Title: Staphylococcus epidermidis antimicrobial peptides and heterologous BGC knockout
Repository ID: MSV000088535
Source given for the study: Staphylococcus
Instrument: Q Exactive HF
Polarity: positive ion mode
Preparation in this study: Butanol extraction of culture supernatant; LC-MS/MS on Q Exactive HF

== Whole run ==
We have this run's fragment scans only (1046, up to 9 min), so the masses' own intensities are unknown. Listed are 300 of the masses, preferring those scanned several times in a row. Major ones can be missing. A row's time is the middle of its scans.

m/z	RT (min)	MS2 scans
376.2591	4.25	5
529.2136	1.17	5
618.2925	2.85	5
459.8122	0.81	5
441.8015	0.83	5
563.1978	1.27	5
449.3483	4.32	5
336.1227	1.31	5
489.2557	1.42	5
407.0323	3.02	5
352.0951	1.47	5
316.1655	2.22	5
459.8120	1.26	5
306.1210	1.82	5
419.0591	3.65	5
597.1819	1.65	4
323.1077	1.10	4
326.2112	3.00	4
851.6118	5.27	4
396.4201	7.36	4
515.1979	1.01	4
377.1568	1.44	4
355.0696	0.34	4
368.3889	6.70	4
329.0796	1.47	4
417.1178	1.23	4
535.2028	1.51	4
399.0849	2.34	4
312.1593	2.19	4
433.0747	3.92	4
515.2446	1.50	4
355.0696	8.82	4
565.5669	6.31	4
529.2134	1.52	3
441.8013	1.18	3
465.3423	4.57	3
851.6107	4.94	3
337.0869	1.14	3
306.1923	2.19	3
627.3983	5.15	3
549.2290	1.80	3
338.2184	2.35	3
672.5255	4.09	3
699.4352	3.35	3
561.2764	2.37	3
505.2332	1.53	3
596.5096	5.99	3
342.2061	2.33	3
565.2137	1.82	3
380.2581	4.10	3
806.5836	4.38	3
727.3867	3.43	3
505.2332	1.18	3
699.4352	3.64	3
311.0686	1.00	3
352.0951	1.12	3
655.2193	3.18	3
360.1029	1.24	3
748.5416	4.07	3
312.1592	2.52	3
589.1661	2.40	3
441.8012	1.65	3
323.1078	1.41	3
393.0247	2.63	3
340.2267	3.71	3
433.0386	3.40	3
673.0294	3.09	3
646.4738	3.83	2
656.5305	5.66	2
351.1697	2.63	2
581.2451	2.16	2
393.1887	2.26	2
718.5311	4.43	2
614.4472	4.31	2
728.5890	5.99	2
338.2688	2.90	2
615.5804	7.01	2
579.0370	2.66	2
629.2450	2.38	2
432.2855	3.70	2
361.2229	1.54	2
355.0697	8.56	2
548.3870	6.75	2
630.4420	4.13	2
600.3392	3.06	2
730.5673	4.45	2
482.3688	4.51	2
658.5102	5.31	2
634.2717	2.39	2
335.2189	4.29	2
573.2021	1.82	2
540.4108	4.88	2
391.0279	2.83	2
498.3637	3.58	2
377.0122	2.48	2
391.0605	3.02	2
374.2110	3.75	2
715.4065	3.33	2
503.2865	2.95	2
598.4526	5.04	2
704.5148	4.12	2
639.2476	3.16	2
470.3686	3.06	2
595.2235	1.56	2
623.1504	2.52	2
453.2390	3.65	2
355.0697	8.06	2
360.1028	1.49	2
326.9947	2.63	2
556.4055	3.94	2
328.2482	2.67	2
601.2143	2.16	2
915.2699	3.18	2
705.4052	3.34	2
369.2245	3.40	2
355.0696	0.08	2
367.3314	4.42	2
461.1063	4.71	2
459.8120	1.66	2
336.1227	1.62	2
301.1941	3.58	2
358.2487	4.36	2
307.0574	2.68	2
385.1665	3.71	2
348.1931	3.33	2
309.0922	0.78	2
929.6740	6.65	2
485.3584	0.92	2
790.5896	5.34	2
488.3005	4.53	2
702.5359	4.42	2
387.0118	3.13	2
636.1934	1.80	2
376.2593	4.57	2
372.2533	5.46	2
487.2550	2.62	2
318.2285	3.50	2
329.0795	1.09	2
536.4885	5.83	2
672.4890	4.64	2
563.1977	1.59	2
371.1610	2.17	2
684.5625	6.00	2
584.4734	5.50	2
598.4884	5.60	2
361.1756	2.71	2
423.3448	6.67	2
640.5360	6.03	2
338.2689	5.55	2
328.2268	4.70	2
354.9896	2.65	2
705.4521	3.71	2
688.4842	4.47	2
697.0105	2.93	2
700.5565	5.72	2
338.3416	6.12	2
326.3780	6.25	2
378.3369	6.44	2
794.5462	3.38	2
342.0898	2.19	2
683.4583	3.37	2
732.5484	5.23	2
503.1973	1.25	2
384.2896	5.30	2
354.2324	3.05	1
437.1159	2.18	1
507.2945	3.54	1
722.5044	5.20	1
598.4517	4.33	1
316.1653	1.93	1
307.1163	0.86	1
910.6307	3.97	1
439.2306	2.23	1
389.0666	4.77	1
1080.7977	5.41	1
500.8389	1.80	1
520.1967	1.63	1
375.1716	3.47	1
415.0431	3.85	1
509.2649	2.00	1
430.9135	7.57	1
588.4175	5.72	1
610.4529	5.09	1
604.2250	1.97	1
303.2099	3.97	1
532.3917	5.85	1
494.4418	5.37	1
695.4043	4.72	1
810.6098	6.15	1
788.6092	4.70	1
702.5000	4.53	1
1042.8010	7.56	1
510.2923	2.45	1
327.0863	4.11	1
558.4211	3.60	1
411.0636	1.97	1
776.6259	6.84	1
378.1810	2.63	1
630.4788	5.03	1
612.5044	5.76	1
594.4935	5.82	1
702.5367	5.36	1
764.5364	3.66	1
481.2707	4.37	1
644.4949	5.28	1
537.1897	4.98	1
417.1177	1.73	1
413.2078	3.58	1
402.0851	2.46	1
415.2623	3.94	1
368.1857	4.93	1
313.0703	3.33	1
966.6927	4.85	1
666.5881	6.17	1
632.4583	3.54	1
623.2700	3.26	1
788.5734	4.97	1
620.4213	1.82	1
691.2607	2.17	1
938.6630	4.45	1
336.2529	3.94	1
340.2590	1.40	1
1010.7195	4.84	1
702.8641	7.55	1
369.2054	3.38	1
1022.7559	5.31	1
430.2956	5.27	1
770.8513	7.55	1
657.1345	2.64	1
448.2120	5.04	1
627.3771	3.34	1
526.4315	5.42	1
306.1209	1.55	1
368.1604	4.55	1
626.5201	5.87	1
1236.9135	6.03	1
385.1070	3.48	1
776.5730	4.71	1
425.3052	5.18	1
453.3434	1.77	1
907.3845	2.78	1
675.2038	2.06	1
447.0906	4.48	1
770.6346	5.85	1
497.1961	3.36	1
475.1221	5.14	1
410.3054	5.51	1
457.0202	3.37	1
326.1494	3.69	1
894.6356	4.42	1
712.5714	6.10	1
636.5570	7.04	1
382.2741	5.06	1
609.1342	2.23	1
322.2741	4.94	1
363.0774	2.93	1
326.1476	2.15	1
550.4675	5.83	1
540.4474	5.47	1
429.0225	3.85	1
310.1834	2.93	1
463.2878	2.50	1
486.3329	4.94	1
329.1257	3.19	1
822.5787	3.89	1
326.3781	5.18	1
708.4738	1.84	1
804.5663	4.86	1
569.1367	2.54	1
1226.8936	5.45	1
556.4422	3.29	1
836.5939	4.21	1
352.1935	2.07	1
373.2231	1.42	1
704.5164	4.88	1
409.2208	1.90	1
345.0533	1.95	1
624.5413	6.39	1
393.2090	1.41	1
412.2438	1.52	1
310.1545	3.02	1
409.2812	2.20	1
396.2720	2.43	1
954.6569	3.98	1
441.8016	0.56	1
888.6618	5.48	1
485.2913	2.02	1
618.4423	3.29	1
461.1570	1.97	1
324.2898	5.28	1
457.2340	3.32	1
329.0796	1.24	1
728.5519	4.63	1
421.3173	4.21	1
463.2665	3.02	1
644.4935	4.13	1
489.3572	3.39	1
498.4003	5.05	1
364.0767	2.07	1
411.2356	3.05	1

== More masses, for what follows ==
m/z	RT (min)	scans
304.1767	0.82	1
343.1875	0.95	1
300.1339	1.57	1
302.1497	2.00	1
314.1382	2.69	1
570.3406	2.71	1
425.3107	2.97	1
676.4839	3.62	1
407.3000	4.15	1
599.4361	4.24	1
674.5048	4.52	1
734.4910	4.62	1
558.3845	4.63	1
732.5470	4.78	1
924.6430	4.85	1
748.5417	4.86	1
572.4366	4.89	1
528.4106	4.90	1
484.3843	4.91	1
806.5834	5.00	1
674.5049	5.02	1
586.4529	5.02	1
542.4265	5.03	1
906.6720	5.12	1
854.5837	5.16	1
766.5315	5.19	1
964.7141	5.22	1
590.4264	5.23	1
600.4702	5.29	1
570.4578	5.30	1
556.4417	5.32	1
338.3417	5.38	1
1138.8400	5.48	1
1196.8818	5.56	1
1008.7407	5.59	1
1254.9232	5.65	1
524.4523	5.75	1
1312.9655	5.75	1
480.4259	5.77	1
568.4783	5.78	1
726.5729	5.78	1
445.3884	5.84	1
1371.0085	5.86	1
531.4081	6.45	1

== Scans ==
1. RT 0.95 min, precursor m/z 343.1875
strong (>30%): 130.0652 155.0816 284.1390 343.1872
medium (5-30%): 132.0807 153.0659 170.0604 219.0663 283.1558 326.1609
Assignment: Tentatively NC(N)=NCCCC1NC(=O)C(Cc2c[nH]c3ccccc23)NC1=O or a related isomer (C17H22N6O2, [M+H]+). Likely class: Indoles and derivatives.
Annotated peaks:
  343.1872 = precursor
  284.1390 = C14H16N6O+•
  283.1558 = C16H19N4O+ loss of CH4N2O
  170.0604 = C11H8NO+
  155.0816 = C7H11N2O2+
  153.0659 = C7H9N2O2+
  132.0807 = C9H10N+
  130.0652 = C9H8N+

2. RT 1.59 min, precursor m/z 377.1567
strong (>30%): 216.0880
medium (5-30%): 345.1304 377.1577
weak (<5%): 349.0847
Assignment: Likely COC(=O)NC(CCc1c(C)nc2n(C)c3nc[nH]c3c(=O)n12)C(=O)OC (C16H20N6O5, [M+H]+).
Candidates for C16H20N6O5 [M+H]+, with the chance of each:
  COC(=O)NC(CCc1c(C)nc2n(C)c3nc[nH]c3c(=O)n12)C(=O)OC: 0.74
  something else: 0.26

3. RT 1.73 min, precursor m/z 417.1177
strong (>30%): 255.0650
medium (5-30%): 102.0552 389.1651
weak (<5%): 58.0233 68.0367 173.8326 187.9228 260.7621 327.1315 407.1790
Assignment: Tentatively Daidzin, O=c1c(-c2ccc(O)cc2)coc2cc(OC3OC(CO)C(O)C(O)C3O)ccc12 or a related isomer (C21H20O9, [M+H]+).
Annotated peaks:
  255.0650 = C15H11O4+
Candidates for C21H20O9 [M+H]+, with the chance of each:
  Daidzin, O=c1c(-c2ccc(O)cc2)coc2cc(OC3OC(CO)C(O)C(O)C3O)ccc12: 0.45
  something else: 0.55

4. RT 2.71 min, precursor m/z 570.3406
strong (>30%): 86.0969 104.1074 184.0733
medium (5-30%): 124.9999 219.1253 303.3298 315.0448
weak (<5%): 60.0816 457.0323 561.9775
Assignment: A weak lead: LPC 18:1;O3, C26H52NO10P, [M+H]+.
Annotated peaks:
  219.1253 = C13H17NO2+•
  184.0733 = C5H15NO4P+
  124.9999 = C2H6O4P+
  104.1074 = C5H14NO+
  86.0969 = C5H12N+
  60.0816 = C3H10N+

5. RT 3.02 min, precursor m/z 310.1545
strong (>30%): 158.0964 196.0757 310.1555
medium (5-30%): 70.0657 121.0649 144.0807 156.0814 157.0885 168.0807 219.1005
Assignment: Tentatively CC1c2[nH]c3ccccc3c2CC2C(=O)N3CCCC3C(=O)N21 or a related isomer (C18H19N3O2, [M+H]+). Likely class: Indoles and derivatives.
Annotated peaks:
  310.1555 = precursor
  219.1005 = C11H13N3O2+•
  196.0757 = C13H10NO+
  168.0807 = C12H10N+
  158.0964 = C11H12N+
  157.0885 = C11H11N+•
  156.0814 = C11H10N+
  144.0807 = C10H10N+
  121.0649 = C8H9O+
  70.0657 = C4H8N+

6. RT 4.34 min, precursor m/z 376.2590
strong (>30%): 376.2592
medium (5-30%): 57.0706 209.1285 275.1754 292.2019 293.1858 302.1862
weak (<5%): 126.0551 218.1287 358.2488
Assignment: Likely CC(C)(C)C(=O)Nc1cc(NC(=O)C(C)(C)C)cc(NC(=O)C(C)(C)C)c1 (C21H33N3O3, [M+H]+). Likely class: Benzene and substituted derivatives.
Annotated peaks:
  376.2592 = precursor
  358.2488 = C21H32N3O2+ loss of H2O
  302.1862 = C17H24N3O2+ loss of C4H10O
  293.1858 = C16H25N2O3+ loss of C5H9N
  292.2019 = C16H26N3O2+ (*Nc1cc(NC(=O)C(C)(C)C)cc(NC(=O)C(C)(C)C)c1)
  275.1754 = C16H23N2O2+ (*c1cc(NC(=O)C(C)(C)C)cc(NC(=O)C(C)(C)C)c1)
  218.1287 = C12H16N3O+
  209.1285 = C11H17N2O2+
  126.0551 = C6H8NO2+
  57.0706 = C4H9+ (*C(C)(C)C)
Candidates for C21H33N3O3 [M+H]+, with the chance of each:
  CC(C)(C)C(=O)Nc1cc(NC(=O)C(C)(C)C)cc(NC(=O)C(C)(C)C)c1: 0.75
  something else: 0.25

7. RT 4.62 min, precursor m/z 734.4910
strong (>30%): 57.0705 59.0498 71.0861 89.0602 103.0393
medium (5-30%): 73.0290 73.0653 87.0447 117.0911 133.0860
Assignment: [M+NH4]+ of C34H68O15; best candidate, uncertain: CCCCCCCCOCCOCCOCCOCCOCCOCCOCCOCCOCCOCCOCCOCCOCC(=O)O. Likely class: Carboxylic acids and derivatives.
Annotated peaks:
  133.0860 = C6H13O3+
  117.0911 = C6H13O2+
  103.0393 = C4H7O3+
  89.0602 = C4H9O2+
  87.0447 = C4H7O2+
  73.0653 = C4H9O+
  73.0290 = C3H5O2+
  71.0861 = C5H11+
  59.0498 = C3H7O+
  57.0705 = C4H9+
Candidates for C34H68O15 [M+NH4]+, with the chance of each:
  CCCCCCCCOCCOCCOCCOCCOCCOCCOCCOCCOCCOCCOCCOCCOCC(=O)O: 0.62
  something else: 0.38

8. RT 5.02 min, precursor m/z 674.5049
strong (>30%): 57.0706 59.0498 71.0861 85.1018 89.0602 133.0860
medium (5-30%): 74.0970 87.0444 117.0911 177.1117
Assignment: Tentatively CCCCCCCCCCCOCCOCCOCCOCCOCCOCCOCCOCCOCCOCCOCCO or a related isomer (C33H68O12, [M+NH4]+). Likely class: Organooxygen compounds.
Annotated peaks:
  177.1117 = C8H17O4+
  133.0860 = C6H13O3+
  117.0911 = C6H13O2+
  89.0602 = C4H9O2+
  87.0444 = C4H7O2+
  85.1018 = C6H13+
  71.0861 = C5H11+
  59.0498 = C3H7O+
  57.0706 = C4H9+

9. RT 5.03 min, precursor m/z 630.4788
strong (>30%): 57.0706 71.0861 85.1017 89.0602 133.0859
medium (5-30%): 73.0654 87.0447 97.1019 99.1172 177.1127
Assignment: Tentatively CCCCCCCCCCCOCCOCCOCCOCCOCCOCCOCCOCCOCCOCCO or a related isomer (C31H64O11, [M+NH4]+). Likely class: Organooxygen compounds.
Annotated peaks:
  177.1127 = C8H17O4+
  133.0859 = C6H13O3+
  99.1172 = C7H15+
  97.1019 = C7H13+
  89.0602 = C4H9O2+
  87.0447 = C4H7O2+
  85.1017 = C6H13+
  73.0654 = C4H9O+
  71.0861 = C5H11+
  57.0706 = C4H9+

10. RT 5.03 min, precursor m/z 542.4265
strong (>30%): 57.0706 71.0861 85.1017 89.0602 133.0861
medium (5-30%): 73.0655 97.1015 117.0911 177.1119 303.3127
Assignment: Tentatively CCCCCCCCCCCOCCOCCOCCOCCOCCOCCOCCOCCO or a related isomer (C27H56O9, [M+NH4]+). Likely class: Organooxygen compounds.
Annotated peaks:
  177.1119 = C8H17O4+
  133.0861 = C6H13O3+
  117.0911 = C6H13O2+
  97.1015 = C7H13+
  89.0602 = C4H9O2+
  85.1017 = C6H13+
  73.0655 = C4H9O+
  71.0861 = C5H11+
  57.0706 = C4H9+

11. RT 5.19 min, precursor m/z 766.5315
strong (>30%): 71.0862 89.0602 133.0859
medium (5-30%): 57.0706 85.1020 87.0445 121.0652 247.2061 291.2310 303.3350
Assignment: Tentatively CCCCCCCCCc1ccc(OCCOCCOCCOCCOCCOCCOCCOCCOCCOCCOCCOCCO)cc1 or a related isomer (C39H72O13, [M+NH4]+). Likely class: Phenol ethers.
Annotated peaks:
  247.2061 = C17H27O+
  133.0859 = C6H13O3+
  121.0652 = C8H9O+
  89.0602 = C4H9O2+
  87.0445 = C4H7O2+
  85.1020 = C6H13+
  71.0862 = C5H11+
  57.0706 = C4H9+
Candidates for C39H72O13 [M+NH4]+, with the chance of each:
  CCCCCCCCCc1ccc(OCCOCCOCCOCCOCCOCCOCCOCCOCCOCCOCCOCCO)cc1: 0.34
  CCCCCCC(C)(C)c1ccc(OCCOCCOCCOCCOCCOCCOCCOCCOCCOCCOCCOCCO)cc1: 0.10
  CCC(C)CCC(CC)c1ccc(OCCOCCOCCOCCOCCOCCOCCOCCOCCOCCOCCOCCO)cc1: 0.06
  CCCCC(CCCC)c1ccc(OCCOCCOCCOCCOCCOCCOCCOCCOCCOCCOCCOCCO)cc1: 0.03
  something else: 0.47

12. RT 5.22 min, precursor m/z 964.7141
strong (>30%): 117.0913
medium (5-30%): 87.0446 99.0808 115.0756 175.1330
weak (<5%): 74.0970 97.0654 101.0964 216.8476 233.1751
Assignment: Likely CC(O)COC(C)COC(C)COC(C)COC(C)COC(C)COC(C)COC(C)COC(C)COC(C)COC(C)COC(C)COC(C)COC(C)COC(C)COC(C)CO (C48H98O17, [M+NH4]+). Likely class: Organooxygen compounds.
Annotated peaks:
  233.1751 = C12H25O4+
  175.1330 = C9H19O3+
  117.0913 = C6H13O2+
  115.0756 = C6H11O2+
  101.0964 = C6H13O+
  99.0808 = C6H11O+
  87.0446 = C4H7O2+
Candidates for C48H98O17 [M+NH4]+, with the chance of each:
  CC(O)COC(C)COC(C)COC(C)COC(C)COC(C)COC(C)COC(C)COC(C)COC(C)COC(C)COC(C)COC(C)COC(C)COC(C)COC(C)CO: 0.75
  something else: 0.25

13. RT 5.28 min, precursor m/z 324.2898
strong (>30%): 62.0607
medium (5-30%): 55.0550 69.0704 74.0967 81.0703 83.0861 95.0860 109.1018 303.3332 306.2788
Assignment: [M+H]+ of NAE 18:2, C20H37NO2 (rule-based lipid annotation). The chain is known only by its carbons and double bonds.
Annotated peaks:
  109.1018 = C8H13+
  95.0860 = C7H11+
  83.0861 = C6H11+
  81.0703 = C6H9+
  74.0967 = C4H12N+
  69.0704 = C5H9+
  62.0607 = C2H8NO+
  55.0550 = C4H7+

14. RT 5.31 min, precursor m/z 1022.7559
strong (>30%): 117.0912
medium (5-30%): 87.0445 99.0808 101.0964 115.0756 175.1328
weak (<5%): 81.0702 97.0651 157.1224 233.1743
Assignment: [M+NH4]+ of C51H104O18; best candidate, uncertain: CC(O)COC(C)COC(C)COC(C)COC(C)COC(C)COC(C)COC(C)COC(C)COC(C)COC(C)COC(C)COC(C)COC(C)COC(C)COC(C)COC(C)CO.
Annotated peaks:
  175.1328 = C9H19O3+
  117.0912 = C6H13O2+
  115.0756 = C6H11O2+
  101.0964 = C6H13O+
  99.0808 = C6H11O+
  87.0445 = C4H7O2+
Candidates for C51H104O18 [M+NH4]+, with the chance of each:
  CC(O)COC(C)COC(C)COC(C)COC(C)COC(C)COC(C)COC(C)COC(C)COC(C)COC(C)COC(C)COC(C)COC(C)COC(C)COC(C)COC(C)CO: 0.61
  something else: 0.39

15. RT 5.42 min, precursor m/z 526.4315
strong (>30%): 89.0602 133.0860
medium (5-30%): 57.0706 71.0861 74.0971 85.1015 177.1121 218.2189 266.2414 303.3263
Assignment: Tentatively CCCCCCCCCCCCCOCCOCCOCCOCCOCCOCCOCCO or a related isomer (C27H56O8, [M+NH4]+). Likely class: Organooxygen compounds.
Annotated peaks:
  85.1015 = C6H13+
  71.0861 = C5H11+
  57.0706 = C4H9+

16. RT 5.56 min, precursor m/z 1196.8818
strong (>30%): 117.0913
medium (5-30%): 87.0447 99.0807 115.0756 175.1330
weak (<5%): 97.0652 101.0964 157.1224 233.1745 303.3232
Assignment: [M+NH4]+ of C60H122O21; best candidate, uncertain: CC(O)COC(C)COC(C)COC(C)COC(C)COC(C)COC(C)COC(C)COC(C)COC(C)COC(C)COC(C)COC(C)COC(C)COC(C)COC(C)COC(C)COC(C)COC(C)COC(C)CO.
Annotated peaks:
  233.1745 = C12H25O4+
  175.1330 = C9H19O3+
  117.0913 = C6H13O2+
  115.0756 = C6H11O2+
  101.0964 = C6H13O+
  99.0807 = C6H11O+
  87.0447 = C4H7O2+
Candidates for C60H122O21 [M+NH4]+, with the chance of each:
  CC(O)COC(C)COC(C)COC(C)COC(C)COC(C)COC(C)COC(C)COC(C)COC(C)COC(C)COC(C)COC(C)COC(C)COC(C)COC(C)COC(C)COC(C)COC(C)COC(C)CO: 0.65
  something else: 0.35

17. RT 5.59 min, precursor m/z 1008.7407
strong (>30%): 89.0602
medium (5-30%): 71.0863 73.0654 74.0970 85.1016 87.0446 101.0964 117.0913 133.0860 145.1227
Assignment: Tentatively CCCCCCCCCCCCCCCCOCCOCCOCCOCCOCCOCCOCCOCCOCCOCCOCCOCCOCCOCCOCCOCCOCCO or a related isomer (C50H102O18, [M+NH4]+). Likely class: Organooxygen compounds.
Annotated peaks:
  145.1227 = C8H17O2+
  133.0860 = C6H13O3+
  117.0913 = C6H13O2+
  101.0964 = C6H13O+
  89.0602 = C4H9O2+
  87.0446 = C4H7O2+
  85.1016 = C6H13+
  73.0654 = C4H9O+
  71.0863 = C5H11+
Candidates for C50H102O18 [M+NH4]+, with the chance of each:
  CCCCCCCCCCCCCCCCOCCOCCOCCOCCOCCOCCOCCOCCOCCOCCOCCOCCOCCOCCOCCOCCOCCO: 0.40
  CCCCCCCCCCCCOCCOCCOCCOCCOCCOCCOCCOCCOCCOCCOCCOCCOCCOCCOCCOCCOCCOCCCC (in silico): 0.03
  something else: 0.57

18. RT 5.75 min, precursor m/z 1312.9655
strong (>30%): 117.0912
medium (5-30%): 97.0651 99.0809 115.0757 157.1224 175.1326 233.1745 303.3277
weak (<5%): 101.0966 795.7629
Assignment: [M+NH4]+ of C66H134O23; best candidate, uncertain: CC(O)COC(C)COC(C)COC(C)COC(C)COC(C)COC(C)COC(C)COC(C)COC(C)COC(C)COC(C)COC(C)COC(C)COC(C)COC(C)COC(C)COC(C)COC(C)COC(C)COC(C)COC(C)CO.
Annotated peaks:
  233.1745 = C12H25O4+
  175.1326 = C9H19O3+
  157.1224 = C9H17O2+
  117.0912 = C6H13O2+
  115.0757 = C6H11O2+
  99.0809 = C6H11O+
  97.0651 = C6H9O+
Candidates for C66H134O23 [M+NH4]+, with the chance of each:
  CC(O)COC(C)COC(C)COC(C)COC(C)COC(C)COC(C)COC(C)COC(C)COC(C)COC(C)COC(C)COC(C)COC(C)COC(C)COC(C)COC(C)COC(C)COC(C)COC(C)COC(C)COC(C)CO: 0.62
  something else: 0.38

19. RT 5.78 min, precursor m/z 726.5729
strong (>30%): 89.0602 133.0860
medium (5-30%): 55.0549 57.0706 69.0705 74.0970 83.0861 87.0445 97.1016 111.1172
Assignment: Tentatively CCCCCCCCC=CCCCCCCCCOCCOCCOCCOCCOCCOCCOCCOCCOCCOCCO or a related isomer (C38H76O11, [M+NH4]+). Likely class: Organooxygen compounds.
Annotated peaks:
  111.1172 = C8H15+
  97.1016 = C7H13+
  87.0445 = C4H7O2+
  83.0861 = C6H11+
  69.0705 = C5H9+
  57.0706 = C4H9+
  55.0549 = C4H7+

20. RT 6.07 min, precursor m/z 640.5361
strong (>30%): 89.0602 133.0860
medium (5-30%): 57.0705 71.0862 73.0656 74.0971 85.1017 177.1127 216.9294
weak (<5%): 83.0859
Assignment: Tentatively CCCCCCCCCCCCCCCCCCOCCOCCOCCOCCOCCOCCOCCOCCO or a related isomer (C34H70O9, [M+NH4]+). Likely class: Organooxygen compounds.
Annotated peaks:
  85.1017 = C6H13+
  83.0859 = C6H11+
  73.0656 = C4H9O+
  71.0862 = C5H11+
  57.0705 = C4H9+

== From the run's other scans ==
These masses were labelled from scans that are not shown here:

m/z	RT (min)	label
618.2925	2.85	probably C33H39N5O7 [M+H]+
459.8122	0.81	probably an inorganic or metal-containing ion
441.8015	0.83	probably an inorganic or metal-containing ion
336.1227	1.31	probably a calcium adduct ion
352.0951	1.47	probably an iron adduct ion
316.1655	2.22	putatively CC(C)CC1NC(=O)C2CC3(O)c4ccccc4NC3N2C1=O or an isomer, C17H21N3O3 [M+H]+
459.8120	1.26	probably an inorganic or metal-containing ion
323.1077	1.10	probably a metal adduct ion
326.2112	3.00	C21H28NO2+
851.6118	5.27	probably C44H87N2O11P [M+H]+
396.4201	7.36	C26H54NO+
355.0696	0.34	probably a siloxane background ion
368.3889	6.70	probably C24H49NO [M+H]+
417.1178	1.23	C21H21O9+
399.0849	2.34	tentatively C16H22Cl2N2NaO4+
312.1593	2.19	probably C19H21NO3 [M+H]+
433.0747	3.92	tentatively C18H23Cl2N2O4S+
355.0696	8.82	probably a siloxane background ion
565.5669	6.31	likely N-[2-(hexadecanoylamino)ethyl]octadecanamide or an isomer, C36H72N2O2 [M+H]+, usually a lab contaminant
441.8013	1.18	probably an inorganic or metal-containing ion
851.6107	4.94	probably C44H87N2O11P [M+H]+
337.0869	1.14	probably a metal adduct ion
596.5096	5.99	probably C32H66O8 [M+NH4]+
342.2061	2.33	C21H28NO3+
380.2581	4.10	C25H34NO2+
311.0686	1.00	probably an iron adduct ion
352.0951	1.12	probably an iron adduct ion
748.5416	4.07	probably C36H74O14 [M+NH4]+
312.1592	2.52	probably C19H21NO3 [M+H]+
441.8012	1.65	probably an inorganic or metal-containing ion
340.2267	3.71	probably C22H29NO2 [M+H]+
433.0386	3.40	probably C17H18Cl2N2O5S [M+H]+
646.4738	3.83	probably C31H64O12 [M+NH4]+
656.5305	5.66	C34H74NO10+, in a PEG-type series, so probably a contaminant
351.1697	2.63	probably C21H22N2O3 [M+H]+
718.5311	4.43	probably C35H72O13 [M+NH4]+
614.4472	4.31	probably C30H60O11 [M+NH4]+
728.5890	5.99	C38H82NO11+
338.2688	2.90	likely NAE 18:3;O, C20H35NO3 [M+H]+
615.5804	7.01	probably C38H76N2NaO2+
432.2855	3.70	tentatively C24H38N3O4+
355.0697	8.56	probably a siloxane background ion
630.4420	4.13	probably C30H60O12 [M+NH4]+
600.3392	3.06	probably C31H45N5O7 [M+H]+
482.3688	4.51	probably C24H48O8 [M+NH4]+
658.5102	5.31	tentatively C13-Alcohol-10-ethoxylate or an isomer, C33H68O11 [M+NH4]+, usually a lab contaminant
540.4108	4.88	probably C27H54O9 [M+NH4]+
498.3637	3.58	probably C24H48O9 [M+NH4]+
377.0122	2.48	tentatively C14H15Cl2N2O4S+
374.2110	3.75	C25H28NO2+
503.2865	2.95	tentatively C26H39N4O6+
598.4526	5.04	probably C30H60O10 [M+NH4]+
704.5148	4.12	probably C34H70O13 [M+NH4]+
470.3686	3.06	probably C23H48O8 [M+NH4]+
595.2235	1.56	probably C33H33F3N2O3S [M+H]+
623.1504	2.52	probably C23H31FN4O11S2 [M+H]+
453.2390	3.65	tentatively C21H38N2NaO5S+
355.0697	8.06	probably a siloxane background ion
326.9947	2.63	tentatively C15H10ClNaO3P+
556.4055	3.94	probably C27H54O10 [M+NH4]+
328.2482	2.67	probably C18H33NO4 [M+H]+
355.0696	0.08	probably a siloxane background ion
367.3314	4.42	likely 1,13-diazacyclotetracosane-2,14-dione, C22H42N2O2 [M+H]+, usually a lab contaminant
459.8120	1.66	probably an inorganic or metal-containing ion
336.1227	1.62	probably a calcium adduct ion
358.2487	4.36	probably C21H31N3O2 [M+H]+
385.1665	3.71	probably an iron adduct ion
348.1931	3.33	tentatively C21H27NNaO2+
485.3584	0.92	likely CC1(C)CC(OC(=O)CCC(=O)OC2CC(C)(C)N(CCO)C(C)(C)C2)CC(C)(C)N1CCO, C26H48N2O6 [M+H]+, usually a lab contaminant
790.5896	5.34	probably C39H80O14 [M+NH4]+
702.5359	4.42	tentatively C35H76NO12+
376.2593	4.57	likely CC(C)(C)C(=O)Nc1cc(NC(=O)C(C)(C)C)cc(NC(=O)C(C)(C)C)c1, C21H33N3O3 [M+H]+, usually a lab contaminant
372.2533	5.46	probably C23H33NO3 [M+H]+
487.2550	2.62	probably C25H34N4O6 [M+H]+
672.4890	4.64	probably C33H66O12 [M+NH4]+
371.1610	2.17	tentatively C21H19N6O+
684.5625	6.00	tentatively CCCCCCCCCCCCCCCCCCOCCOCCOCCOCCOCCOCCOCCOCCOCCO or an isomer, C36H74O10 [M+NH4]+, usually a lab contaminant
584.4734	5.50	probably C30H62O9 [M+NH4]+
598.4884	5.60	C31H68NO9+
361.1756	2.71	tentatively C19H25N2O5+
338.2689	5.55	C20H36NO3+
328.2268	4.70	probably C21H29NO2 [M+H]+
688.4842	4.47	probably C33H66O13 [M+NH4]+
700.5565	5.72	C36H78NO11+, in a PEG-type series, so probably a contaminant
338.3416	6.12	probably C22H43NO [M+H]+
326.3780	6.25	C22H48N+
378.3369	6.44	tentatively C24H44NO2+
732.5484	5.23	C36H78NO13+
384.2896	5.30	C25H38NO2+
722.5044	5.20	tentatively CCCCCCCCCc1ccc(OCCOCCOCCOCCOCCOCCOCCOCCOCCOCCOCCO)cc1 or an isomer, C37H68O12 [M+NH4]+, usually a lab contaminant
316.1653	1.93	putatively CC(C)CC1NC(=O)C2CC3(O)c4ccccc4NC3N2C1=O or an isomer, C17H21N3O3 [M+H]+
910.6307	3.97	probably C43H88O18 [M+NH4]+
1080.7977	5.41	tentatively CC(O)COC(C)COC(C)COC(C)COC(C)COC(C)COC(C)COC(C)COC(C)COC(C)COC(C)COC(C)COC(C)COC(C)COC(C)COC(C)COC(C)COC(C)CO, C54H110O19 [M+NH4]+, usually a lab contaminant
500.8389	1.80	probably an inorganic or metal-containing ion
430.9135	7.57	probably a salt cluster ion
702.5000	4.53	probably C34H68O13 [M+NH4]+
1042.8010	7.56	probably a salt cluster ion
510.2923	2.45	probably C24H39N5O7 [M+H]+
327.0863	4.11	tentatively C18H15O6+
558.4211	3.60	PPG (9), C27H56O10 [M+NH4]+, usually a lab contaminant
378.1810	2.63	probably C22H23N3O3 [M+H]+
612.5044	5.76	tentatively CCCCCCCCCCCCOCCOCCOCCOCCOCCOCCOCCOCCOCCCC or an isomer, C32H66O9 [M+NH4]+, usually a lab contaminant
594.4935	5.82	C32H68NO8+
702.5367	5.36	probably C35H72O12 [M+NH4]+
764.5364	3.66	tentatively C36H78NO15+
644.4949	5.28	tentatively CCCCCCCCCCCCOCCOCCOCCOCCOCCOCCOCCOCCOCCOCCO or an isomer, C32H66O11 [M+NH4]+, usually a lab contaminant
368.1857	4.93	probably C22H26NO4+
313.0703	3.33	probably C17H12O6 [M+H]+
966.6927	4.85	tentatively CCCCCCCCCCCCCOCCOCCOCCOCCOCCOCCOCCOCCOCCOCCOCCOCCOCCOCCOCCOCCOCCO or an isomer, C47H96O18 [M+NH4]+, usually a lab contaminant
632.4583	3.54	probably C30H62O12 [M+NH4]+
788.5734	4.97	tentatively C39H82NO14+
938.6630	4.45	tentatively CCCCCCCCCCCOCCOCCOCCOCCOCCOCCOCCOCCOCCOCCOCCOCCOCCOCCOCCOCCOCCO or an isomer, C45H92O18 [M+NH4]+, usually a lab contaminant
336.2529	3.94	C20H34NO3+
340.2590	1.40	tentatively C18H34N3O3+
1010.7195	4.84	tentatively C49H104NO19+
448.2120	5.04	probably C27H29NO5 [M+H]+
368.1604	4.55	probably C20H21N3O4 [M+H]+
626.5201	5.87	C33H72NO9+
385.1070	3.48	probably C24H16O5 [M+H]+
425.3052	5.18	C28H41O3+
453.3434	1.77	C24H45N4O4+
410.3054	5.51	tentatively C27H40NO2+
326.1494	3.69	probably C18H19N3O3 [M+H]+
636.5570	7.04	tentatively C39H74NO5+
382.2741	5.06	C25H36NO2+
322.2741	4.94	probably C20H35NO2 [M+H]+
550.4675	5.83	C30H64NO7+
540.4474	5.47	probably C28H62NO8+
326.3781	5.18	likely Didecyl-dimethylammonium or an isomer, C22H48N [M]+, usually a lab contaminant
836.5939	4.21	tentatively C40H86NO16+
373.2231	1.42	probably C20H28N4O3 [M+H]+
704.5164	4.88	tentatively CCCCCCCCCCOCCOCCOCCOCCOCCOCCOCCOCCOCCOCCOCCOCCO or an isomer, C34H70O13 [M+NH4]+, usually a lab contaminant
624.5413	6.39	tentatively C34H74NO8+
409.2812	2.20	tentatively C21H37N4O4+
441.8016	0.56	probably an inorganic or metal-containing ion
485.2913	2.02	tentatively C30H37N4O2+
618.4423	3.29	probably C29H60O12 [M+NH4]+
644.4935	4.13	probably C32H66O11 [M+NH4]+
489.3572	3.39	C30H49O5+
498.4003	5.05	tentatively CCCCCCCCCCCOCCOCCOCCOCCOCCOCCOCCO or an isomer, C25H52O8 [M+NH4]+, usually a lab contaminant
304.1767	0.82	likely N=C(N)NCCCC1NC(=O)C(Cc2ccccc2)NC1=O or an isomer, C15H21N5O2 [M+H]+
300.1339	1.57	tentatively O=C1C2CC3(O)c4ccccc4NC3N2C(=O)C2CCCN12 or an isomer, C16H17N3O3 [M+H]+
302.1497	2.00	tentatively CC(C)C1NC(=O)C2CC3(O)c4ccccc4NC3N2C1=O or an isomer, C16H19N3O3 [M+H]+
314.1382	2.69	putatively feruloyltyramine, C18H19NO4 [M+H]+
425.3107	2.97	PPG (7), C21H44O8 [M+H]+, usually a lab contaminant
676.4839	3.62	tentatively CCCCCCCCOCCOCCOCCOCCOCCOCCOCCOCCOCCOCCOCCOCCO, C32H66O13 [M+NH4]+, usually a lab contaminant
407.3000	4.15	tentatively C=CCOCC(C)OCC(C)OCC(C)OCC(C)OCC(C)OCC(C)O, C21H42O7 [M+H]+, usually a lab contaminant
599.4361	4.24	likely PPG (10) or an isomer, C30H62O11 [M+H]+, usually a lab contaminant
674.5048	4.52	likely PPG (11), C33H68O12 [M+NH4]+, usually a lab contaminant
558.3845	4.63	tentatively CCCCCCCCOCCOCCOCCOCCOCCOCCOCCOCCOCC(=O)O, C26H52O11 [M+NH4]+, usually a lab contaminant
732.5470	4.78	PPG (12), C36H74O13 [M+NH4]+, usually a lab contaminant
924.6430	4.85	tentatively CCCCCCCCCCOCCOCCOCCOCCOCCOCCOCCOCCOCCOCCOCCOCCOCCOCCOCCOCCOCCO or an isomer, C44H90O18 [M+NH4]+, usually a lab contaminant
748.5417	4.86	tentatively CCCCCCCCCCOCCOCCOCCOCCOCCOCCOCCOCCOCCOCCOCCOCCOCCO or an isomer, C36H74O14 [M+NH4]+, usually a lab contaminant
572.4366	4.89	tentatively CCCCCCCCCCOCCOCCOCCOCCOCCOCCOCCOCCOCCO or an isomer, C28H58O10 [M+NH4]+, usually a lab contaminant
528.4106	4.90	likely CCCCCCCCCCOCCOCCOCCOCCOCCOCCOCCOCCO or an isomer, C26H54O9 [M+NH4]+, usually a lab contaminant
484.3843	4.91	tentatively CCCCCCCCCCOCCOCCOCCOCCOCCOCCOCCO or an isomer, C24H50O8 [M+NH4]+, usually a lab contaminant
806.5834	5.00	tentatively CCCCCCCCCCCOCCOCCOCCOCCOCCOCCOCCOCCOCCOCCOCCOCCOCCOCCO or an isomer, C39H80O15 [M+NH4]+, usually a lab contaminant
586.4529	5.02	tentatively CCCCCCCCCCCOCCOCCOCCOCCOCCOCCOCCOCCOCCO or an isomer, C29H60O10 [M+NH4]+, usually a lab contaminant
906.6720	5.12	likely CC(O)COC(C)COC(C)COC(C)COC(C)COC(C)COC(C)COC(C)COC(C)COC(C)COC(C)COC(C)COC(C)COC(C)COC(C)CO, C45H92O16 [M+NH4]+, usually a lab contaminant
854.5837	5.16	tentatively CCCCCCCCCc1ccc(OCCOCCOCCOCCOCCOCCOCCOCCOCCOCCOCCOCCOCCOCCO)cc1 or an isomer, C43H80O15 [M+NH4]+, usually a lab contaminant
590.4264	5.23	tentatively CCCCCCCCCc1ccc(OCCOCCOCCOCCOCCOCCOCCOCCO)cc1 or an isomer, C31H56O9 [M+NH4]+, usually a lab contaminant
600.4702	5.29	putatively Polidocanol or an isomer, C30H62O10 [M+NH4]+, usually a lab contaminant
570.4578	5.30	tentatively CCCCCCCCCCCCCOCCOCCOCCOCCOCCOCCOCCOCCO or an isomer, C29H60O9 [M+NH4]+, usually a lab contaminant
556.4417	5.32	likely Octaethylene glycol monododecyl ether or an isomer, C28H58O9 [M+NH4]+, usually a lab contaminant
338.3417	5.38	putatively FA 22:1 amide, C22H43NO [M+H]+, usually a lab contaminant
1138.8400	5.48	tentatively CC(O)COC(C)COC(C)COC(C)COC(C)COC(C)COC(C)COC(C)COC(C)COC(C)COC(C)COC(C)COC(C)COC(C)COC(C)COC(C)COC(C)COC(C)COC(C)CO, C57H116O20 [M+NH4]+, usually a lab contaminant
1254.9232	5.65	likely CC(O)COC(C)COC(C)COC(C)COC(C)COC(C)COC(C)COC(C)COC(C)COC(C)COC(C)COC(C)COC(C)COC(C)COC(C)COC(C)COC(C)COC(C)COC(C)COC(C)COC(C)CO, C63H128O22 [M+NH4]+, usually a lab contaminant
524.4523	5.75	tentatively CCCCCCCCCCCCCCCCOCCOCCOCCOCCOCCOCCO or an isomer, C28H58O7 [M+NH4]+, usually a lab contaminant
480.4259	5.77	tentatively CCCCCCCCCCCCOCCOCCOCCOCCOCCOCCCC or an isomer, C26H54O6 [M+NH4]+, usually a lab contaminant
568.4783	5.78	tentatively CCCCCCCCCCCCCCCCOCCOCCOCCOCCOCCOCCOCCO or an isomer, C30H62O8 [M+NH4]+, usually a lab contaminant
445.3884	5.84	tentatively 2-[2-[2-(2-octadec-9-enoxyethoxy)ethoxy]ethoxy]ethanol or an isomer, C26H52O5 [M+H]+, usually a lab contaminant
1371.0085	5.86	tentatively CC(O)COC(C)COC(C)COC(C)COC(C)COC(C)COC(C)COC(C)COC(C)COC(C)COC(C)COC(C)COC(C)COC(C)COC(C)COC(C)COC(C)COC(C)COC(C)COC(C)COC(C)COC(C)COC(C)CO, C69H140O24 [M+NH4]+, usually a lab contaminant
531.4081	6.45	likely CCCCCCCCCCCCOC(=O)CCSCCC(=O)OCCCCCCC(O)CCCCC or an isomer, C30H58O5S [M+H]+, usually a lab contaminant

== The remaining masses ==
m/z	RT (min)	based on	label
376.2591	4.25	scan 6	likely CC(C)(C)C(=O)Nc1cc(NC(=O)C(C)(C)C)cc(NC(=O)C(C)(C)C)c1, C21H33N3O3 [M+H]+, usually a lab contaminant
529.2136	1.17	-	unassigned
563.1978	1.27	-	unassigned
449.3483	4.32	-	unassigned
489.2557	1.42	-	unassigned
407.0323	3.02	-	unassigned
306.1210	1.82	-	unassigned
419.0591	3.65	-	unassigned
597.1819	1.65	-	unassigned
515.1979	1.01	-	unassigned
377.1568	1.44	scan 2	likely COC(=O)NC(CCc1c(C)nc2n(C)c3nc[nH]c3c(=O)n12)C(=O)OC, C16H20N6O5 [M+H]+
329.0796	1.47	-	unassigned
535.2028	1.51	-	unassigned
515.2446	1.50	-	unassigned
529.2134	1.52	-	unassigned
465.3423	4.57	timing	probably [M+H]+ of the molecule that gives 482.3688 (C24H48O8)
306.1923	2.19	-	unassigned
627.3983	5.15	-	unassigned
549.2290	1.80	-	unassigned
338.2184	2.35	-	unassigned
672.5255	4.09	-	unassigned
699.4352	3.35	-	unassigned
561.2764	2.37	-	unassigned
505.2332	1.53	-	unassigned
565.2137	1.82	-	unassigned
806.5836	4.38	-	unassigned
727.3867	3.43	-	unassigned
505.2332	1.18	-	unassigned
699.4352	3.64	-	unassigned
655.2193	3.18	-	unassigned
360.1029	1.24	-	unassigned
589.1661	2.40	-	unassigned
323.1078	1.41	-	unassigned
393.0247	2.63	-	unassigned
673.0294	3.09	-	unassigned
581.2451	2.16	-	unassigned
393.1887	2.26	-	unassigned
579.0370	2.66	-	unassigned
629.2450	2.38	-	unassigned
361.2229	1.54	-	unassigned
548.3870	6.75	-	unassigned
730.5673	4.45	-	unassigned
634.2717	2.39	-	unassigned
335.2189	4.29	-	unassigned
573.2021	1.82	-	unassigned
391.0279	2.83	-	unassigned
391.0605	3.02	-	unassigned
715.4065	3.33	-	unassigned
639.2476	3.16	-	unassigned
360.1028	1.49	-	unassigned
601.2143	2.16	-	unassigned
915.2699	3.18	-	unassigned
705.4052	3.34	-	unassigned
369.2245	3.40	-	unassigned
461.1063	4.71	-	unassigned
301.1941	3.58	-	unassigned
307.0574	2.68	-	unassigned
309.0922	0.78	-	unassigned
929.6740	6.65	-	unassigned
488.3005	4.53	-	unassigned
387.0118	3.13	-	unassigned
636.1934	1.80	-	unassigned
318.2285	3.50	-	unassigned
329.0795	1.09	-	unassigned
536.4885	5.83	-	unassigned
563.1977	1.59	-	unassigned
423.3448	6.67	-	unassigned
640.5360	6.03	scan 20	tentatively CCCCCCCCCCCCCCCCCCOCCOCCOCCOCCOCCOCCOCCOCCO or an isomer, C34H70O9 [M+NH4]+, usually a lab contaminant
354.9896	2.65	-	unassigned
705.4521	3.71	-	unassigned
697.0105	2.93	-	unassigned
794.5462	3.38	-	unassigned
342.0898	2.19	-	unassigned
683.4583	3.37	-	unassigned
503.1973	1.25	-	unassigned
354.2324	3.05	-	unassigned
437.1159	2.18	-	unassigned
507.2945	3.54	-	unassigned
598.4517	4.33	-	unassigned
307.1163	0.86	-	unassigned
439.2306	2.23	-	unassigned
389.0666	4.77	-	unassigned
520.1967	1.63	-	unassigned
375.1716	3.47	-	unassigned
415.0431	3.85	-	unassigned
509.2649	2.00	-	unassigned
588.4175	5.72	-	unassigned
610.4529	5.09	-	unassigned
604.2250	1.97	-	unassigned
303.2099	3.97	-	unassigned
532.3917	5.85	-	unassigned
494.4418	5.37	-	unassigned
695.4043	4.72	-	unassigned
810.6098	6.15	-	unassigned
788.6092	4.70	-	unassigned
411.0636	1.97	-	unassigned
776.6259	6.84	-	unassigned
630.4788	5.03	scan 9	tentatively CCCCCCCCCCCOCCOCCOCCOCCOCCOCCOCCOCCOCCOCCO or an isomer, C31H64O11 [M+NH4]+, usually a lab contaminant
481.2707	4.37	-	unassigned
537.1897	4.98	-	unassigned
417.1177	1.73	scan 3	tentatively Daidzin or an isomer, C21H20O9 [M+H]+
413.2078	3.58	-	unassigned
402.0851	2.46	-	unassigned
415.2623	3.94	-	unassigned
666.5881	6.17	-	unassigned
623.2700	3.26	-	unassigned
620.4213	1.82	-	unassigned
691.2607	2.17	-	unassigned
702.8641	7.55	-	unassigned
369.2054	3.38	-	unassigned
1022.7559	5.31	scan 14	tentatively CC(O)COC(C)COC(C)COC(C)COC(C)COC(C)COC(C)COC(C)COC(C)COC(C)COC(C)COC(C)COC(C)COC(C)COC(C)COC(C)COC(C)CO, C51H104O18 [M+NH4]+, usually a lab contaminant
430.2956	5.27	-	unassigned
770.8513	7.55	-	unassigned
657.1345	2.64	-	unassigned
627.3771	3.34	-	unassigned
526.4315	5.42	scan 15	tentatively CCCCCCCCCCCCCOCCOCCOCCOCCOCCOCCOCCO or an isomer, C27H56O8 [M+NH4]+, usually a lab contaminant
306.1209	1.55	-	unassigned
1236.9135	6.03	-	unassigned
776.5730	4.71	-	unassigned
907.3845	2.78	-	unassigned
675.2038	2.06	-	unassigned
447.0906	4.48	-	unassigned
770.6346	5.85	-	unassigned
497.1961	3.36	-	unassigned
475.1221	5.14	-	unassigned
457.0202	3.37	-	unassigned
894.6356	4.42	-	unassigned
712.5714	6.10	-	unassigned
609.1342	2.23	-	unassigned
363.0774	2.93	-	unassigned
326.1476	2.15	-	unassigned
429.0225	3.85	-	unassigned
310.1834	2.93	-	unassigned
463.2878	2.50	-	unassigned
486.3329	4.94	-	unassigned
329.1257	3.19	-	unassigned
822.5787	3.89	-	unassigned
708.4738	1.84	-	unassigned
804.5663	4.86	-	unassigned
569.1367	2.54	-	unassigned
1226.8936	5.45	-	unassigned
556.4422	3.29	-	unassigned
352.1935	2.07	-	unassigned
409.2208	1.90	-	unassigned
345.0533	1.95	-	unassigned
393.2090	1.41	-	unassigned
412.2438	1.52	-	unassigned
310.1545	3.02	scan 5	tentatively CC1c2[nH]c3ccccc3c2CC2C(=O)N3CCCC3C(=O)N21 or an isomer, C18H19N3O2 [M+H]+
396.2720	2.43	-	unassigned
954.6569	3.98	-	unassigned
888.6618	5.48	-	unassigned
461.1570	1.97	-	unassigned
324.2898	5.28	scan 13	NAE 18:2, C20H37NO2 [M+H]+
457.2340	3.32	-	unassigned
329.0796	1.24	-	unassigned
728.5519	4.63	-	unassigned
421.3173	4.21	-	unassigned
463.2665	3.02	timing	probably [M+K]+ of the molecule that gives 425.3107 (PPG (7)), usually a lab contaminant
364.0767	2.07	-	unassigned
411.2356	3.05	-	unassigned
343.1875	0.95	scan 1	tentatively NC(N)=NCCCC1NC(=O)C(Cc2c[nH]c3ccccc23)NC1=O or an isomer, C17H22N6O2 [M+H]+
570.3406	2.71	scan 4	tentatively LPC 18:1;O3, C26H52NO10P [M+H]+
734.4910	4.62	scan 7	tentatively CCCCCCCCOCCOCCOCCOCCOCCOCCOCCOCCOCCOCCOCCOCCOCC(=O)O, C34H68O15 [M+NH4]+, usually a lab contaminant
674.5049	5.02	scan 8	tentatively CCCCCCCCCCCOCCOCCOCCOCCOCCOCCOCCOCCOCCOCCOCCO or an isomer, C33H68O12 [M+NH4]+, usually a lab contaminant
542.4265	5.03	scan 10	tentatively CCCCCCCCCCCOCCOCCOCCOCCOCCOCCOCCOCCO or an isomer, C27H56O9 [M+NH4]+, usually a lab contaminant
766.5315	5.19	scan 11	tentatively CCCCCCCCCc1ccc(OCCOCCOCCOCCOCCOCCOCCOCCOCCOCCOCCOCCO)cc1 or an isomer, C39H72O13 [M+NH4]+, usually a lab contaminant
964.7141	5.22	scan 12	likely CC(O)COC(C)COC(C)COC(C)COC(C)COC(C)COC(C)COC(C)COC(C)COC(C)COC(C)COC(C)COC(C)COC(C)COC(C)COC(C)CO, C48H98O17 [M+NH4]+, usually a lab contaminant
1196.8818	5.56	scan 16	tentatively CC(O)COC(C)COC(C)COC(C)COC(C)COC(C)COC(C)COC(C)COC(C)COC(C)COC(C)COC(C)COC(C)COC(C)COC(C)COC(C)COC(C)COC(C)COC(C)COC(C)CO, C60H122O21 [M+NH4]+, usually a lab contaminant
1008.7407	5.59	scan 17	tentatively CCCCCCCCCCCCCCCCOCCOCCOCCOCCOCCOCCOCCOCCOCCOCCOCCOCCOCCOCCOCCOCCOCCO or an isomer, C50H102O18 [M+NH4]+, usually a lab contaminant
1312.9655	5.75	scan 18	tentatively CC(O)COC(C)COC(C)COC(C)COC(C)COC(C)COC(C)COC(C)COC(C)COC(C)COC(C)COC(C)COC(C)COC(C)COC(C)COC(C)COC(C)COC(C)COC(C)COC(C)COC(C)COC(C)CO, C66H134O23 [M+NH4]+, usually a lab contaminant
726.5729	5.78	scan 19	tentatively CCCCCCCCC=CCCCCCCCCOCCOCCOCCOCCOCCOCCOCCOCCOCCOCCO or an isomer, C38H76O11 [M+NH4]+, usually a lab contaminant

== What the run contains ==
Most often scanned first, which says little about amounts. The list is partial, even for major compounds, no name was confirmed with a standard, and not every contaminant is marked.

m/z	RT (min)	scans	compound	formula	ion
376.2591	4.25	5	likely CC(C)(C)C(=O)Nc1cc(NC(=O)C(C)(C)C)cc(NC(=O)C(C)(C)C)c1, usually a lab contaminant	C21H33N3O3	[M+H]+
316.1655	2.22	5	putatively CC(C)CC1NC(=O)C2CC3(O)c4ccccc4NC3N2C1=O or an isomer	C17H21N3O3	[M+H]+
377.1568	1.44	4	likely COC(=O)NC(CCc1c(C)nc2n(C)c3nc[nH]c3c(=O)n12)C(=O)OC	C16H20N6O5	[M+H]+
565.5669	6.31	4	likely N-[2-(hexadecanoylamino)ethyl]octadecanamide or an isomer, usually a lab contaminant	C36H72N2O2	[M+H]+
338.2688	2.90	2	likely NAE 18:3;O	C20H35NO3	[M+H]+
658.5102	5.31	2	tentatively C13-Alcohol-10-ethoxylate or an isomer, usually a lab contaminant	C33H68O11	[M+NH4]+
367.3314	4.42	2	likely 1,13-diazacyclotetracosane-2,14-dione, usually a lab contaminant	C22H42N2O2	[M+H]+
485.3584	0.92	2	likely CC1(C)CC(OC(=O)CCC(=O)OC2CC(C)(C)N(CCO)C(C)(C)C2)CC(C)(C)N1CCO, usually a lab contaminant	C26H48N2O6	[M+H]+
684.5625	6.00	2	tentatively CCCCCCCCCCCCCCCCCCOCCOCCOCCOCCOCCOCCOCCOCCOCCO or an isomer, usually a lab contaminant	C36H74O10	[M+NH4]+
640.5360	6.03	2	tentatively CCCCCCCCCCCCCCCCCCOCCOCCOCCOCCOCCOCCOCCOCCO or an isomer, usually a lab contaminant	C34H70O9	[M+NH4]+
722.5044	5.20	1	tentatively CCCCCCCCCc1ccc(OCCOCCOCCOCCOCCOCCOCCOCCOCCOCCOCCO)cc1 or an isomer, usually a lab contaminant	C37H68O12	[M+NH4]+
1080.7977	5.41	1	tentatively CC(O)COC(C)COC(C)COC(C)COC(C)COC(C)COC(C)COC(C)COC(C)COC(C)COC(C)COC(C)COC(C)COC(C)COC(C)COC(C)COC(C)COC(C)CO, usually a lab contaminant	C54H110O19	[M+NH4]+
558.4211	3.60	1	PPG (9), usually a lab contaminant	C27H56O10	[M+NH4]+
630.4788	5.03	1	tentatively CCCCCCCCCCCOCCOCCOCCOCCOCCOCCOCCOCCOCCOCCO or an isomer, usually a lab contaminant	C31H64O11	[M+NH4]+
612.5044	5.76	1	tentatively CCCCCCCCCCCCOCCOCCOCCOCCOCCOCCOCCOCCOCCCC or an isomer, usually a lab contaminant	C32H66O9	[M+NH4]+
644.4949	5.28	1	tentatively CCCCCCCCCCCCOCCOCCOCCOCCOCCOCCOCCOCCOCCOCCO or an isomer, usually a lab contaminant	C32H66O11	[M+NH4]+
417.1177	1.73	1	tentatively Daidzin or an isomer	C21H20O9	[M+H]+
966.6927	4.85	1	tentatively CCCCCCCCCCCCCOCCOCCOCCOCCOCCOCCOCCOCCOCCOCCOCCOCCOCCOCCOCCOCCOCCO or an isomer, usually a lab contaminant	C47H96O18	[M+NH4]+
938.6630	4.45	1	tentatively CCCCCCCCCCCOCCOCCOCCOCCOCCOCCOCCOCCOCCOCCOCCOCCOCCOCCOCCOCCOCCO or an isomer, usually a lab contaminant	C45H92O18	[M+NH4]+
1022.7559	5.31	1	tentatively CC(O)COC(C)COC(C)COC(C)COC(C)COC(C)COC(C)COC(C)COC(C)COC(C)COC(C)COC(C)COC(C)COC(C)COC(C)COC(C)COC(C)CO, usually a lab contaminant	C51H104O18	[M+NH4]+
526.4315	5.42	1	tentatively CCCCCCCCCCCCCOCCOCCOCCOCCOCCOCCOCCO or an isomer, usually a lab contaminant	C27H56O8	[M+NH4]+
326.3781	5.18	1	likely Didecyl-dimethylammonium or an isomer, usually a lab contaminant	C22H48N	[M]+
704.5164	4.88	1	tentatively CCCCCCCCCCOCCOCCOCCOCCOCCOCCOCCOCCOCCOCCOCCOCCO or an isomer, usually a lab contaminant	C34H70O13	[M+NH4]+
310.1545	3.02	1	tentatively CC1c2[nH]c3ccccc3c2CC2C(=O)N3CCCC3C(=O)N21 or an isomer	C18H19N3O2	[M+H]+
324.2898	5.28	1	NAE 18:2	C20H37NO2	[M+H]+
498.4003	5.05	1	tentatively CCCCCCCCCCCOCCOCCOCCOCCOCCOCCOCCO or an isomer, usually a lab contaminant	C25H52O8	[M+NH4]+
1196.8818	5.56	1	tentatively CC(O)COC(C)COC(C)COC(C)COC(C)COC(C)COC(C)COC(C)COC(C)COC(C)COC(C)COC(C)COC(C)COC(C)COC(C)COC(C)COC(C)COC(C)COC(C)COC(C)CO, usually a lab contaminant	C60H122O21	[M+NH4]+
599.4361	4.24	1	likely PPG (10) or an isomer, usually a lab contaminant	C30H62O11	[M+H]+
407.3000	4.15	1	tentatively C=CCOCC(C)OCC(C)OCC(C)OCC(C)OCC(C)OCC(C)O, usually a lab contaminant	C21H42O7	[M+H]+
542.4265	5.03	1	tentatively CCCCCCCCCCCOCCOCCOCCOCCOCCOCCOCCOCCO or an isomer, usually a lab contaminant	C27H56O9	[M+NH4]+
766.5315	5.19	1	tentatively CCCCCCCCCc1ccc(OCCOCCOCCOCCOCCOCCOCCOCCOCCOCCOCCOCCO)cc1 or an isomer, usually a lab contaminant	C39H72O13	[M+NH4]+
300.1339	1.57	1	tentatively O=C1C2CC3(O)c4ccccc4NC3N2C(=O)C2CCCN12 or an isomer	C16H17N3O3	[M+H]+
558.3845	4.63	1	tentatively CCCCCCCCOCCOCCOCCOCCOCCOCCOCCOCCOCC(=O)O, usually a lab contaminant	C26H52O11	[M+NH4]+
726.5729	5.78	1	tentatively CCCCCCCCC=CCCCCCCCCOCCOCCOCCOCCOCCOCCOCCOCCOCCOCCO or an isomer, usually a lab contaminant	C38H76O11	[M+NH4]+
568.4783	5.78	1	tentatively CCCCCCCCCCCCCCCCOCCOCCOCCOCCOCCOCCOCCO or an isomer, usually a lab contaminant	C30H62O8	[M+NH4]+
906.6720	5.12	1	likely CC(O)COC(C)COC(C)COC(C)COC(C)COC(C)COC(C)COC(C)COC(C)COC(C)COC(C)COC(C)COC(C)COC(C)COC(C)CO, usually a lab contaminant	C45H92O16	[M+NH4]+
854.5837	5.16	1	tentatively CCCCCCCCCc1ccc(OCCOCCOCCOCCOCCOCCOCCOCCOCCOCCOCCOCCOCCOCCO)cc1 or an isomer, usually a lab contaminant	C43H80O15	[M+NH4]+
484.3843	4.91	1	tentatively CCCCCCCCCCOCCOCCOCCOCCOCCOCCOCCO or an isomer, usually a lab contaminant	C24H50O8	[M+NH4]+
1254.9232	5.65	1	likely CC(O)COC(C)COC(C)COC(C)COC(C)COC(C)COC(C)COC(C)COC(C)COC(C)COC(C)COC(C)COC(C)COC(C)COC(C)COC(C)COC(C)COC(C)COC(C)COC(C)COC(C)CO, usually a lab contaminant	C63H128O22	[M+NH4]+
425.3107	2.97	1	PPG (7), usually a lab contaminant	C21H44O8	[M+H]+
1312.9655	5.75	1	tentatively CC(O)COC(C)COC(C)COC(C)COC(C)COC(C)COC(C)COC(C)COC(C)COC(C)COC(C)COC(C)COC(C)COC(C)COC(C)COC(C)COC(C)COC(C)COC(C)COC(C)COC(C)COC(C)CO, usually a lab contaminant	C66H134O23	[M+NH4]+
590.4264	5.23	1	tentatively CCCCCCCCCc1ccc(OCCOCCOCCOCCOCCOCCOCCOCCO)cc1 or an isomer, usually a lab contaminant	C31H56O9	[M+NH4]+
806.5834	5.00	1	tentatively CCCCCCCCCCCOCCOCCOCCOCCOCCOCCOCCOCCOCCOCCOCCOCCOCCOCCO or an isomer, usually a lab contaminant	C39H80O15	[M+NH4]+
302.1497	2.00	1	tentatively CC(C)C1NC(=O)C2CC3(O)c4ccccc4NC3N2C1=O or an isomer	C16H19N3O3	[M+H]+
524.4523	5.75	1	tentatively CCCCCCCCCCCCCCCCOCCOCCOCCOCCOCCOCCO or an isomer, usually a lab contaminant	C28H58O7	[M+NH4]+
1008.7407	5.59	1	tentatively CCCCCCCCCCCCCCCCOCCOCCOCCOCCOCCOCCOCCOCCOCCOCCOCCOCCOCCOCCOCCOCCOCCO or an isomer, usually a lab contaminant	C50H102O18	[M+NH4]+
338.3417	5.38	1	putatively FA 22:1 amide, usually a lab contaminant	C22H43NO	[M+H]+
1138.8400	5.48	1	tentatively CC(O)COC(C)COC(C)COC(C)COC(C)COC(C)COC(C)COC(C)COC(C)COC(C)COC(C)COC(C)COC(C)COC(C)COC(C)COC(C)COC(C)COC(C)COC(C)CO, usually a lab contaminant	C57H116O20	[M+NH4]+
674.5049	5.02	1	tentatively CCCCCCCCCCCOCCOCCOCCOCCOCCOCCOCCOCCOCCOCCOCCO or an isomer, usually a lab contaminant	C33H68O12	[M+NH4]+
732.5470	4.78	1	PPG (12), usually a lab contaminant	C36H74O13	[M+NH4]+
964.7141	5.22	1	likely CC(O)COC(C)COC(C)COC(C)COC(C)COC(C)COC(C)COC(C)COC(C)COC(C)COC(C)COC(C)COC(C)COC(C)COC(C)COC(C)CO, usually a lab contaminant	C48H98O17	[M+NH4]+
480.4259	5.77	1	tentatively CCCCCCCCCCCCOCCOCCOCCOCCOCCOCCCC or an isomer, usually a lab contaminant	C26H54O6	[M+NH4]+
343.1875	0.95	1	tentatively NC(N)=NCCCC1NC(=O)C(Cc2c[nH]c3ccccc23)NC1=O or an isomer	C17H22N6O2	[M+H]+
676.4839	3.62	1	tentatively CCCCCCCCOCCOCCOCCOCCOCCOCCOCCOCCOCCOCCOCCOCCO, usually a lab contaminant	C32H66O13	[M+NH4]+
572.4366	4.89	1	tentatively CCCCCCCCCCOCCOCCOCCOCCOCCOCCOCCOCCOCCO or an isomer, usually a lab contaminant	C28H58O10	[M+NH4]+
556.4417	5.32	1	likely Octaethylene glycol monododecyl ether or an isomer, usually a lab contaminant	C28H58O9	[M+NH4]+
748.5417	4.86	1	tentatively CCCCCCCCCCOCCOCCOCCOCCOCCOCCOCCOCCOCCOCCOCCOCCOCCO or an isomer, usually a lab contaminant	C36H74O14	[M+NH4]+
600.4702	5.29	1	putatively Polidocanol or an isomer, usually a lab contaminant	C30H62O10	[M+NH4]+
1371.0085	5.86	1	tentatively CC(O)COC(C)COC(C)COC(C)COC(C)COC(C)COC(C)COC(C)COC(C)COC(C)COC(C)COC(C)COC(C)COC(C)COC(C)COC(C)COC(C)COC(C)COC(C)COC(C)COC(C)COC(C)COC(C)CO, usually a lab contaminant	C69H140O24	[M+NH4]+
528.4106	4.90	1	likely CCCCCCCCCCOCCOCCOCCOCCOCCOCCOCCOCCO or an isomer, usually a lab contaminant	C26H54O9	[M+NH4]+
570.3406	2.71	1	tentatively LPC 18:1;O3	C26H52NO10P	[M+H]+
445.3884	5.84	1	tentatively 2-[2-[2-(2-octadec-9-enoxyethoxy)ethoxy]ethoxy]ethanol or an isomer, usually a lab contaminant	C26H52O5	[M+H]+
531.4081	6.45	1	likely CCCCCCCCCCCCOC(=O)CCSCCC(=O)OCCCCCCC(O)CCCCC or an isomer, usually a lab contaminant	C30H58O5S	[M+H]+
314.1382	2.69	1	putatively feruloyltyramine	C18H19NO4	[M+H]+
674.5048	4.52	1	likely PPG (11), usually a lab contaminant	C33H68O12	[M+NH4]+
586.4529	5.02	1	tentatively CCCCCCCCCCCOCCOCCOCCOCCOCCOCCOCCOCCOCCO or an isomer, usually a lab contaminant	C29H60O10	[M+NH4]+
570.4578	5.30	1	tentatively CCCCCCCCCCCCCOCCOCCOCCOCCOCCOCCOCCOCCO or an isomer, usually a lab contaminant	C29H60O9	[M+NH4]+
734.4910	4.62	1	tentatively CCCCCCCCOCCOCCOCCOCCOCCOCCOCCOCCOCCOCCOCCOCCOCC(=O)O, usually a lab contaminant	C34H68O15	[M+NH4]+
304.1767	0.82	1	likely N=C(N)NCCCC1NC(=O)C(Cc2ccccc2)NC1=O or an isomer	C15H21N5O2	[M+H]+
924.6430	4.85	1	tentatively CCCCCCCCCCOCCOCCOCCOCCOCCOCCOCCOCCOCCOCCOCCOCCOCCOCCOCCOCCOCCO or an isomer, usually a lab contaminant	C44H90O18	[M+NH4]+